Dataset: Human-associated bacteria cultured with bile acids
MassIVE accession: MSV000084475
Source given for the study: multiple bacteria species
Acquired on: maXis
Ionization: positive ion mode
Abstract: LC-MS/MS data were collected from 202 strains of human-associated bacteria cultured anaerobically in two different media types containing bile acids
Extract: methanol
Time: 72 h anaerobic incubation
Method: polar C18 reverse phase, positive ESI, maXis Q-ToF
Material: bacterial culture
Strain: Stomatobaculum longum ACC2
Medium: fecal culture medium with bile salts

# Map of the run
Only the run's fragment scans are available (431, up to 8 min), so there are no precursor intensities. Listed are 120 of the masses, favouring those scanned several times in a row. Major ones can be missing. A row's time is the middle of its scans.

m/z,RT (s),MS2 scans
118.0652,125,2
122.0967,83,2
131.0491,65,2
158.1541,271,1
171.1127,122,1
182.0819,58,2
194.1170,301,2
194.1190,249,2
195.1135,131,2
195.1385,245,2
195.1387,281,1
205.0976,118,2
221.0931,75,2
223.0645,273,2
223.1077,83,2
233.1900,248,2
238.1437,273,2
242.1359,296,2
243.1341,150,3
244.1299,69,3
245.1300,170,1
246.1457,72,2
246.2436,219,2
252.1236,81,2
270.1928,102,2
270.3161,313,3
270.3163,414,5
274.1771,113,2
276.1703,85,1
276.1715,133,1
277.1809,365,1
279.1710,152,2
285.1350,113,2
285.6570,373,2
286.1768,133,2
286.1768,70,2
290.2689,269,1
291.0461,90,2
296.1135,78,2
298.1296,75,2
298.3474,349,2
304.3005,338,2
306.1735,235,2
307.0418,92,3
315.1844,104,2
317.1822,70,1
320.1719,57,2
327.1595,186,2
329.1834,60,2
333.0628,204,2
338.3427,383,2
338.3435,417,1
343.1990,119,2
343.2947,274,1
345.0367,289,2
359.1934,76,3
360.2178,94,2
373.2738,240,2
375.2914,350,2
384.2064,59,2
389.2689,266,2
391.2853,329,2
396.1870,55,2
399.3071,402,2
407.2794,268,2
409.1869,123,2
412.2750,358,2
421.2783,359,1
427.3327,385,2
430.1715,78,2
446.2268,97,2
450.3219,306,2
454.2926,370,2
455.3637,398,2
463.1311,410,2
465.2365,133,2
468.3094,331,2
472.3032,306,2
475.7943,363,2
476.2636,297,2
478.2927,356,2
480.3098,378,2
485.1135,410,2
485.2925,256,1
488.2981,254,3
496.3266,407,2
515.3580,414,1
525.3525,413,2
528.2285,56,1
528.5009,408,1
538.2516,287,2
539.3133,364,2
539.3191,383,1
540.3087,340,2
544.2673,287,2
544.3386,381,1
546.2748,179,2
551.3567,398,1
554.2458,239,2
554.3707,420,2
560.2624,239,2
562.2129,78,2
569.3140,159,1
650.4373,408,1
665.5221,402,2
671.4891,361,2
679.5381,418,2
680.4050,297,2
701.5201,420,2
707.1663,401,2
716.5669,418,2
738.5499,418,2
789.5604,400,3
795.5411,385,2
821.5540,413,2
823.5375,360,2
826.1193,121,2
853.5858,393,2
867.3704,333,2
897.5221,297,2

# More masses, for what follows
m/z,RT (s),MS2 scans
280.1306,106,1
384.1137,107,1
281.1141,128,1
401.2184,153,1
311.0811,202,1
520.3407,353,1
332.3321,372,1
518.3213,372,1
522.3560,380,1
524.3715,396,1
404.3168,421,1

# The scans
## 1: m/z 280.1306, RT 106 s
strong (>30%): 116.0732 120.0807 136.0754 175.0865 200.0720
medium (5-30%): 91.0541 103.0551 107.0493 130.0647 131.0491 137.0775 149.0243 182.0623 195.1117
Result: [M+H]+ of C13H17N3O4; a weak lead is asparaginyl-phenylalanine, NC(=O)CC(N)C(=O)NC(Cc1ccccc1)C(=O)O or something close to it. This scan alone may not settle the call.
Assigned peaks: 91.0541: C7H7+ | 107.0493: C7H7O+ | 120.0807: C8H10N+ | 130.0647: C9H8N+ | 131.0491: C9H7O+ | 136.0754: C8H10NO+ | 175.0865: C10H11N2O+ | 195.1117: C10H15N2O2+ loss of C3H3NO2
Possible structures for C13H17N3O4 [M+H]+ (probability): asparaginyl-phenylalanine, NC(=O)CC(N)C(=O)NC(Cc1ccccc1)C(=O)O 0.22 | NC(=O)C(Cc1ccccc1)NC(=O)C(N)CC(=O)O 0.07 | Phe-Asn, NC(=O)CC(NC(=O)C(N)Cc1ccccc1)C(=O)O 0.03 | none of these 0.68

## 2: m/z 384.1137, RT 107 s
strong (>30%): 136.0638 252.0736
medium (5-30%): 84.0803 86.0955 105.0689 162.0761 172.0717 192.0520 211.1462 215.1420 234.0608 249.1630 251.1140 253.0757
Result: [M+H]+ of C14H17N5O8; a weak lead is S-N6-succinyladenosine, O=C(O)CC(Nc1ncnc2c1ncn2C1OC(CO)C(O)C1O)C(=O)O or something close to it.
Assigned peaks: 84.0803: C5H10N+ | 86.0955: C5H12N+ | 105.0689: C8H9+ | 136.0638: C7H8N2O+• | 162.0761: C6H12NO4+ | 172.0717: C6H10N3O3+ | 192.0520: C7H6N5O2+ | 251.1140: C11H15N4O3+
Possible structures for C14H17N5O8 [M+H]+ (probability): S-N6-succinyladenosine, O=C(O)CC(Nc1ncnc2c1ncn2C1OC(CO)C(O)C1O)C(=O)O 0.47 | none of these 0.53

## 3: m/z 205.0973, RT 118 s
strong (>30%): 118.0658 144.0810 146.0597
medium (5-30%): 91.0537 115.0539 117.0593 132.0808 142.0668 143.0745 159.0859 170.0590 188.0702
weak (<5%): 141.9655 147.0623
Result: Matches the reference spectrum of Tryptophan. Formula C11H12N2O2, ion [M+H]+, structure C(c1c[nH]c2ccccc12)C(N)C(=O)O. Belongs to Indoles and derivatives.
Assigned peaks: 91.0537: C7H7+ | 115.0539: C9H7+ loss of C2H6N2O2 | 118.0658: C8H8N+ (piece *c1c[nH]c2ccccc12) | 132.0808: C9H10N+ (piece *Cc1c[nH]c2ccccc12) | 144.0810: C10H10N+ loss of CH3NO2 | 146.0597: C9H8NO+ loss of C2H5NO | 170.0590: C11H8NO+ loss of H2O + NH3 | 188.0702: C11H10NO2+ loss of NH3

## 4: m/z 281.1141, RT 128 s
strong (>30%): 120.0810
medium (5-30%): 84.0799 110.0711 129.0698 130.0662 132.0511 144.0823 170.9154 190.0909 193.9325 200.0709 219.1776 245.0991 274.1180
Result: [M+H]+ of C13H16N2O5; a weak lead is Asp-Phe, NC(CC(=O)O)C(=O)NC(Cc1ccccc1)C(=O)O or something close to it. Likely class: Carboxylic acids and derivatives. This scan alone may not settle the call.
Assigned peaks: 84.0799: C5H10N+ | 120.0810: C8H10N+ | 129.0698: C10H9+ | 200.0709: C12H10NO2+

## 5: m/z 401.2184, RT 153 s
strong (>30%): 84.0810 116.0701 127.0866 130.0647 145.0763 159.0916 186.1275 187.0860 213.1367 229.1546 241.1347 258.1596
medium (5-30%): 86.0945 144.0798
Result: Likely CC(C)C(NC(=O)C(N)Cc1c[nH]c2ccccc12)C(=O)N1CCCC1C(=O)O or a close isomer (C21H28N4O4, [M+H]+). Likely class: Carboxylic acids and derivatives.
Assigned peaks: 84.0810: C5H10N+ | 116.0701: C5H10NO2+ | 127.0866: C6H11N2O+ | 130.0647: C9H8N+ | 144.0798: C10H10N+ | 145.0763: C9H9N2+ | 159.0916: C10H11N2+ | 186.1275: C13H16N+ | 187.0860: C11H11N2O+ | 229.1546: C11H21N2O3+ | 258.1596: C15H20N3O+

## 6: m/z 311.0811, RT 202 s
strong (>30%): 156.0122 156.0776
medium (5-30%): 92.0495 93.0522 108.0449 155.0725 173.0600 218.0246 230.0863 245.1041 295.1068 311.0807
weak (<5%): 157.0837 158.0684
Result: [M+H]+ of C12H14N4O4S, probably Sulfadimethoxine, COc1cc(NS(=O)(=O)c2ccc(N)cc2)nc(OC)n1. Likely class: Benzene and substituted derivatives.
Assigned peaks: 92.0495: C6H6N+ (piece *c1ccc(N)cc1) | 108.0449: C6H6NO+ | 155.0725: C11H9N+• | 218.0246: C9H6N4OS+• | 245.1041: C12H13N4O2+ loss of H2O2S | 311.0807: C12H15N4O4S+ precursor
Possible structures for C12H14N4O4S [M+H]+ (probability): Sulfadimethoxine, COc1cc(NS(=O)(=O)c2ccc(N)cc2)nc(OC)n1 0.76 | sulphamoprine, COc1cc(OC)nc(NS(=O)(=O)c2ccc(N)cc2)n1 0.09 | Sulfadoxine, COc1ncnc(NS(=O)(=O)c2ccc(N)cc2)c1OC 0.05 | none of these 0.10

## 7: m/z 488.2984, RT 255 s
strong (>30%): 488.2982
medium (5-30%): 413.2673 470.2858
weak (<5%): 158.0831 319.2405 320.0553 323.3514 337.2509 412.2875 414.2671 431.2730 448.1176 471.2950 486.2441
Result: Likely glycocholic acid, CC(CCC(=O)NCC(=O)O)C1CCC2C3C(O)CC4CC(O)CCC4(C)C3CC(O)C12C or a close isomer (C26H43NO6, [M+Na]+). Likely class: Steroids and steroid derivatives.
Assigned peaks: 470.2858: C26H41NNaO5+ loss of H2O | 471.2950: C26H42NNaO5+• | 488.2982: C26H43NNaO6+ precursor
Possible structures for C26H43NO6 [M+Na]+ (probability): glycocholic acid, CC(CCC(=O)NCC(=O)O)C1CCC2C3C(O)CC4CC(O)CCC4(C)C3CC(O)C12C 0.22 | CNC(=O)OC1CCC2(C)C(C1)CC(O)C1C2CC(O)C2(C)C(C(C)CCC(=O)O)CCC12 0.06 | CC(CCC(=O)NCC(=O)O)C1CCC2C3CC(O)C4CC(O)CCC4(C)C3CC(O)C12C 0.04 | glycohyocholic acid, CC(CCC(=O)NCC(=O)O)C1CCC2C3C(O)C(O)C4CC(O)CCC4(C)C3CCC12C 0.03 | none of these 0.65

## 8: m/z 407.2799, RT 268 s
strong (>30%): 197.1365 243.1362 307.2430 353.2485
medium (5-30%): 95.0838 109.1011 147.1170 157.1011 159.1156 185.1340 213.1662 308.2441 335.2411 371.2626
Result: [M+H]+ of C24H38O5, probably 3-alpha-7-beta-12-keto, CC(CCC(=O)O)C1CCC2C3C(O)CC4CC(O)CCC4(C)C3CC(=O)C12C.

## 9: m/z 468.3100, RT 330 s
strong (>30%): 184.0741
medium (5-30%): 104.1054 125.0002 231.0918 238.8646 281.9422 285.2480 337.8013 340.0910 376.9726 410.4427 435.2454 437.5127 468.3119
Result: [M+H]+ of LPC 14:0, C22H46NO7P (rule-based lipid annotation).
Assigned peaks: 125.0002: C2H6O4P+ | 184.0741: C5H15NO4P+ | 468.3119: C22H47NO7P+ precursor

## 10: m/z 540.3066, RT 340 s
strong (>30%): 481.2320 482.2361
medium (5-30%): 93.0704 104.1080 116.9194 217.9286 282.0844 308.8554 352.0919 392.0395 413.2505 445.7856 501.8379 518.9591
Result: A weak lead: LPC 18:3, C26H48NO7P, [M+Na]+.
Assigned peaks: 93.0704: C7H9+ | 282.0844: C11H18NNaO4P+ | 481.2320: C23H39NaO7P+ loss of C3H9N

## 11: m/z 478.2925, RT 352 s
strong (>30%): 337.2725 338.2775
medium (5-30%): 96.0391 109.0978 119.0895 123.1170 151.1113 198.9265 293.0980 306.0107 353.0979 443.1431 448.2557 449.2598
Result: Level 3: LPE 18:2 | C23H44NO7P | [M+H]+.
Assigned peaks: 123.1170: C9H15+ | 151.1113: C10H15O+ | 337.2725: C21H37O3+

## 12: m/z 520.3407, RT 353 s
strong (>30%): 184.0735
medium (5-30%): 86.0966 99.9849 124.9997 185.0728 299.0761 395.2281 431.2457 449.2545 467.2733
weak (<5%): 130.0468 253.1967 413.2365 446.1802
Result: A weak lead: LPC 18:2, C26H50NO7P, [M+H]+.
Assigned peaks: 86.0966: C5H12N+ | 124.9997: C2H6O4P+ | 184.0735: C5H15NO4P+

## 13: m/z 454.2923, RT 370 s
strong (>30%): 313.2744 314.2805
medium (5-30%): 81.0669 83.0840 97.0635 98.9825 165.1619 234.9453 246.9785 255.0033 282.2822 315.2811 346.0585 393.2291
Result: Fragments are those of a lysophosphatidylethanolamine. Mass fits LPE 16:0, C21H44NO7P, as [M+H]+.
Assigned peaks: 313.2744: C19H37O3+

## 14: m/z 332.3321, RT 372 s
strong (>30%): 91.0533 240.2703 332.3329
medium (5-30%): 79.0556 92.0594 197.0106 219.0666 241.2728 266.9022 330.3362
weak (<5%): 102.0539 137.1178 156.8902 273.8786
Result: Likely Benzyl-dimethyl-tetradecylammonium, CCCCCCCCCCCCCC[N+](C)(C)Cc1ccccc1 or a close isomer (C23H42N, [M]+). Likely class: Benzene and substituted derivatives. This scan alone may not settle the call.
Assigned peaks: 91.0533: C7H7+ | 332.3329: C23H42N+ precursor
Possible structures for C23H42N [M]+ (probability): Benzyl-dimethyl-tetradecylammonium, CCCCCCCCCCCCCC[N+](C)(C)Cc1ccccc1 0.35 | benzyl-dodecyl-methyl-propylazanium, CCCCCCCCCCCC[N+](C)(CCC)Cc1ccccc1 0.03 | none of these 0.62

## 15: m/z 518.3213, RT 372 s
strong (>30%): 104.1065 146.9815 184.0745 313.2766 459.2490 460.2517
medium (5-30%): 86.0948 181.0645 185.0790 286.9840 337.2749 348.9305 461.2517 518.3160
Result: [M+Na]+ of C24H50NO7P. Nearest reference: LPC 16:0; the fit is partial.
Assigned peaks: 104.1065: C5H14NO+ | 146.9815: C2H5NaO4P+ | 313.2766: C22H35N+• | 459.2490: C21H41NaO7P+ loss of C3H9N | 518.3160: C24H50NNaO7P+ precursor

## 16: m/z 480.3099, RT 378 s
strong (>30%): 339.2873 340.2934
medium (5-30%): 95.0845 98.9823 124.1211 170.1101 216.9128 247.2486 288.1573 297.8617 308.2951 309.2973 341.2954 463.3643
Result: lysophosphatidylethanolamine; LPE 18:1; C23H46NO7P; [M+H]+.
Assigned peaks: 95.0845: C7H11+ | 288.1573: C10H27NO6P+ | 308.2951: C20H38NO+ | 339.2873: C21H39O3+

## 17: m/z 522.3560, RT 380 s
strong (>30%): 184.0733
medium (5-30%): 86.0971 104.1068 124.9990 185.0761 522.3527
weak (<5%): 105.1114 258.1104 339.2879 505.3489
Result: Lipid: LPC 18:1 (C26H52NO7P, [M+H]+).
Assigned peaks: 86.0971: C5H12N+ | 104.1068: C5H14NO+ | 124.9990: C2H6O4P+ | 184.0733: C5H15NO4P+ | 522.3527: C26H53NO7P+ precursor

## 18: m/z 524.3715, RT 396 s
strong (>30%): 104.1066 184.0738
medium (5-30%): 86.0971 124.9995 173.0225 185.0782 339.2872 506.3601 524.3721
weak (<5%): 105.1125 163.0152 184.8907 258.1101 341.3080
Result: Lipid: LPC 18:0 (C26H54NO7P, [M+H]+).
Assigned peaks: 86.0971: C5H12N+ | 104.1066: C5H14NO+ | 124.9995: C2H6O4P+ | 163.0152: C5H8O4P+ | 184.0738: C5H15NO4P+ | 258.1101: C8H21NO6P+ | 339.2872: C21H39O3+ | 506.3601: C26H53NO6P+ loss of H2O | 524.3721: C26H55NO7P+ precursor

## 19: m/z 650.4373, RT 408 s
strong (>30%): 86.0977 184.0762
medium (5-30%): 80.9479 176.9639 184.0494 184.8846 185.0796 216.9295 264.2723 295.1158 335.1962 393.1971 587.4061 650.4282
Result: Probably PC 25:1;O, C33H64NO9P, as [M+H]+.
Assigned peaks: 184.0762: C12H10NO+ | 295.1158: C15H19O6+ | 335.1962: C16H32O5P+ | 587.4061: C32H60O7P+ loss of CH5NO2

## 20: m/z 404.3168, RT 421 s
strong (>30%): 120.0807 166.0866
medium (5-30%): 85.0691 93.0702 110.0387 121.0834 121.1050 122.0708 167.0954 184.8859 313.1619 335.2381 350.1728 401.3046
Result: Likely Phe-C16:0, CCCCCCCCCCCCCCCC(=O)NC(Cc1ccccc1)C(=O)O or a close isomer (C25H41NO3, [M+H]+). Likely class: Carboxylic acids and derivatives.
Assigned peaks: 93.0702: C7H9+ | 120.0807: C8H10N+ | 166.0866: C9H12NO2+
Possible structures for C25H41NO3 [M+H]+ (probability): Phe-C16:0, CCCCCCCCCCCCCCCC(=O)NC(Cc1ccccc1)C(=O)O 0.48 | none of these 0.52

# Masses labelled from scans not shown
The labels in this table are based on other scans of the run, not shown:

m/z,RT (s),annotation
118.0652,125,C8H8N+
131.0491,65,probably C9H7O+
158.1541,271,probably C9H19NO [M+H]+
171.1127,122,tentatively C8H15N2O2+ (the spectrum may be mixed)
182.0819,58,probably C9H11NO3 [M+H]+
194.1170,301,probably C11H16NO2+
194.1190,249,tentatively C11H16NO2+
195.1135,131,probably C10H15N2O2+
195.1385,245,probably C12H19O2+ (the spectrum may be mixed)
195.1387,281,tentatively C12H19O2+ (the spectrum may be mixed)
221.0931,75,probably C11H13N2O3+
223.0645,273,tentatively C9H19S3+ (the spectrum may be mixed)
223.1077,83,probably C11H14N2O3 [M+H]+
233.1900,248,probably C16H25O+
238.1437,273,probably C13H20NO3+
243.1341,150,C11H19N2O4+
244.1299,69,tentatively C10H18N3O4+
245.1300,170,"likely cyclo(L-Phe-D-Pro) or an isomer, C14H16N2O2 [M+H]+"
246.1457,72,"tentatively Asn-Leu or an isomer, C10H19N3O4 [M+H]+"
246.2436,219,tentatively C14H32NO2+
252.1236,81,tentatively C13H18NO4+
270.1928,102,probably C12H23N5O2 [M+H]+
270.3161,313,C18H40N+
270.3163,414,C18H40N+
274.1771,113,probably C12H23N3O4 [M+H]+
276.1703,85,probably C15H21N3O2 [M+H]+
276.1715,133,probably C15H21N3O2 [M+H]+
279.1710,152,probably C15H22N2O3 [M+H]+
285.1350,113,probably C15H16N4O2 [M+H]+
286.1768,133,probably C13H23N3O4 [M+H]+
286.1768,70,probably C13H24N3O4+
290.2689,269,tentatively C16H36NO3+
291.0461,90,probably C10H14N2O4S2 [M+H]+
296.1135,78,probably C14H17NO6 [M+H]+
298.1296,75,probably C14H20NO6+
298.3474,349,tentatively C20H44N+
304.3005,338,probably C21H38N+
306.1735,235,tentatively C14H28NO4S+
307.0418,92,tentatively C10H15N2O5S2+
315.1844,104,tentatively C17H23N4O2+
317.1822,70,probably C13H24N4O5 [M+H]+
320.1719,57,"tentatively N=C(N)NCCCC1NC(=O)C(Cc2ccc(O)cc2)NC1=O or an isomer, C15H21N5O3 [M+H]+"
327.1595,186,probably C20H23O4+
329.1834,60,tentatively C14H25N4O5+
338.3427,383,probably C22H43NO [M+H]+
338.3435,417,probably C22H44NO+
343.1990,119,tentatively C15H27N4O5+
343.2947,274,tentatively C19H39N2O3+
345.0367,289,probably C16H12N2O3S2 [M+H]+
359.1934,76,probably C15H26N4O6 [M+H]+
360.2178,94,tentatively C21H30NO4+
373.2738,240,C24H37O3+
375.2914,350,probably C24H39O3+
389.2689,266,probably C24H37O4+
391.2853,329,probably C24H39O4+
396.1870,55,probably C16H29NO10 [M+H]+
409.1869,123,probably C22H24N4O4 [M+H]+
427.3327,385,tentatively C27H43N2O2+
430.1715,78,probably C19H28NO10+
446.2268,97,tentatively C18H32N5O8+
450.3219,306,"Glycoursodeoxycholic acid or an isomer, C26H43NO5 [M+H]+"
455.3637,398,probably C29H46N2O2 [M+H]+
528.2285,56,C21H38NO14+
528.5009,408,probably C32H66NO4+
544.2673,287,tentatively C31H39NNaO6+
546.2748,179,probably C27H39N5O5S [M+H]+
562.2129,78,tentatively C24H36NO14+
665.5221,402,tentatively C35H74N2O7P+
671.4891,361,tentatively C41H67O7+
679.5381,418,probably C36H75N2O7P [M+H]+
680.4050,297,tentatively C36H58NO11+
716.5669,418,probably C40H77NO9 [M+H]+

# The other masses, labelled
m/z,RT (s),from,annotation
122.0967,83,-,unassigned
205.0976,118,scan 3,"putatively Tryptophan, C11H12N2O2 [M+H]+"
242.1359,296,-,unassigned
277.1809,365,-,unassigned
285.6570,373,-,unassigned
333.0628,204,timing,"probably [M+Na]+ of the molecule that gives 311.0811 (likely Sulfadimethoxine), often an added standard"
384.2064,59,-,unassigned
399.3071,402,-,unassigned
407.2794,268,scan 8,"likely 3-alpha-7-beta-12-keto, C24H38O5 [M+H]+"
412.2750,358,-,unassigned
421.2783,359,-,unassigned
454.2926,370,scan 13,"LPE 16:0, C21H44NO7P [M+H]+"
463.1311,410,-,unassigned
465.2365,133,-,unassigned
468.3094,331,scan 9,"LPC 14:0, C22H46NO7P [M+H]+"
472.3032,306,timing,probably [M+Na]+ of the molecule that gives 450.3219 (Glycoursodeoxycholic acid or an isomer)
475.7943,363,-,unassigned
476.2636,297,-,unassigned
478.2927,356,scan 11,"LPE 18:2, C23H44NO7P [M+H]+"
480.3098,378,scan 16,"LPE 18:1, C23H46NO7P [M+H]+"
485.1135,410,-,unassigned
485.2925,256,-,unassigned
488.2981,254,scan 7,"likely glycocholic acid or an isomer, C26H43NO6 [M+Na]+"
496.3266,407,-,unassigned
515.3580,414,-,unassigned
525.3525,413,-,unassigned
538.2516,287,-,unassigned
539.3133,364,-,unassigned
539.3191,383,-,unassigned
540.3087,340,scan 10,"tentatively LPC 18:3, C26H48NO7P [M+Na]+"
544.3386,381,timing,probably [M+Na]+ of the molecule that gives 522.3560 (LPC 18:1)
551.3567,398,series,"probably an ethoxylated polymer, one of a series 44.026 Da apart in neutral mass"
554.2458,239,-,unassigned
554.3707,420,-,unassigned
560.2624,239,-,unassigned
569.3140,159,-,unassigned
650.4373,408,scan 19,"likely PC 25:1;O, C33H64NO9P [M+H]+"
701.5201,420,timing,probably [M+Na]+ of the molecule that gives 679.5381 (C36H75N2O7P)
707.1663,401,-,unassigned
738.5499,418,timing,probably [M+Na]+ of the molecule that gives 716.5669 (C40H77NO9)
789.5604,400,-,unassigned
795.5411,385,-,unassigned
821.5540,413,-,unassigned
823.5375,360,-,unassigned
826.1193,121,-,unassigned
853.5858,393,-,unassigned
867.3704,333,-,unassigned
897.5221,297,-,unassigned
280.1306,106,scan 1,"tentatively asparaginyl-phenylalanine or an isomer, C13H17N3O4 [M+H]+"
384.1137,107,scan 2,"tentatively S-N6-succinyladenosine or an isomer, C14H17N5O8 [M+H]+"
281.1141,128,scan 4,"tentatively Asp-Phe or an isomer, C13H16N2O5 [M+H]+"
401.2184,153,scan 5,"likely CC(C)C(NC(=O)C(N)Cc1c[nH]c2ccccc12)C(=O)N1CCCC1C(=O)O or an isomer, C21H28N4O4 [M+H]+"
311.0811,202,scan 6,"likely Sulfadimethoxine, C12H14N4O4S [M+H]+, often an added standard"
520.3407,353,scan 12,"tentatively LPC 18:2, C26H50NO7P [M+H]+"
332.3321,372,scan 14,"likely Benzyl-dimethyl-tetradecylammonium or an isomer, C23H42N [M]+, usually a lab contaminant"
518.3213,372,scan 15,"tentatively LPC 16:0 or an isomer, C24H50NO7P [M+Na]+"
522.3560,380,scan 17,"LPC 18:1, C26H52NO7P [M+H]+"
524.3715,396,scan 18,"LPC 18:0, C26H54NO7P [M+H]+"
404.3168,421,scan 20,"likely Phe-C16:0 or an isomer, C25H41NO3 [M+H]+"

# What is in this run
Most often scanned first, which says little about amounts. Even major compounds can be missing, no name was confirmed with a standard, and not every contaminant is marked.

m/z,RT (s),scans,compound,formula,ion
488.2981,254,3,likely glycocholic acid or an isomer,C26H43NO6,[M+Na]+
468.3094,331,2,LPC 14:0,C22H46NO7P,[M+H]+
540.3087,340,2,tentatively LPC 18:3,C26H48NO7P,[M+Na]+
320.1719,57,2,tentatively N=C(N)NCCCC1NC(=O)C(Cc2ccc(O)cc2)NC1=O or an isomer,C15H21N5O3,[M+H]+
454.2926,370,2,LPE 16:0,C21H44NO7P,[M+H]+
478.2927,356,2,LPE 18:2,C23H44NO7P,[M+H]+
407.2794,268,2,likely 3-alpha-7-beta-12-keto,C24H38O5,[M+H]+
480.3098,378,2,LPE 18:1,C23H46NO7P,[M+H]+
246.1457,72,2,tentatively Asn-Leu or an isomer,C10H19N3O4,[M+H]+
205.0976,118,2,putatively Tryptophan,C11H12N2O2,[M+H]+
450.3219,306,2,Glycoursodeoxycholic acid or an isomer,C26H43NO5,[M+H]+
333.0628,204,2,"likely Sulfadimethoxine, often an added standard",C12H14N4O4S,probably [M+Na]+
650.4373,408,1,likely PC 25:1;O,C33H64NO9P,[M+H]+
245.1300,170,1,likely cyclo(L-Phe-D-Pro) or an isomer,C14H16N2O2,[M+H]+
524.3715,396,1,LPC 18:0,C26H54NO7P,[M+H]+
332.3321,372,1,"likely Benzyl-dimethyl-tetradecylammonium or an isomer, usually a lab contaminant",C23H42N,[M]+
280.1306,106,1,tentatively asparaginyl-phenylalanine or an isomer,C13H17N3O4,[M+H]+
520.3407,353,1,tentatively LPC 18:2,C26H50NO7P,[M+H]+
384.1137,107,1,tentatively S-N6-succinyladenosine or an isomer,C14H17N5O8,[M+H]+
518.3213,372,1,tentatively LPC 16:0 or an isomer,C24H50NO7P,[M+Na]+
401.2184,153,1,likely CC(C)C(NC(=O)C(N)Cc1c[nH]c2ccccc12)C(=O)N1CCCC1C(=O)O or an isomer,C21H28N4O4,[M+H]+
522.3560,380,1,LPC 18:1,C26H52NO7P,[M+H]+
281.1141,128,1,tentatively Asp-Phe or an isomer,C13H16N2O5,[M+H]+
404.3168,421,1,likely Phe-C16:0 or an isomer,C25H41NO3,[M+H]+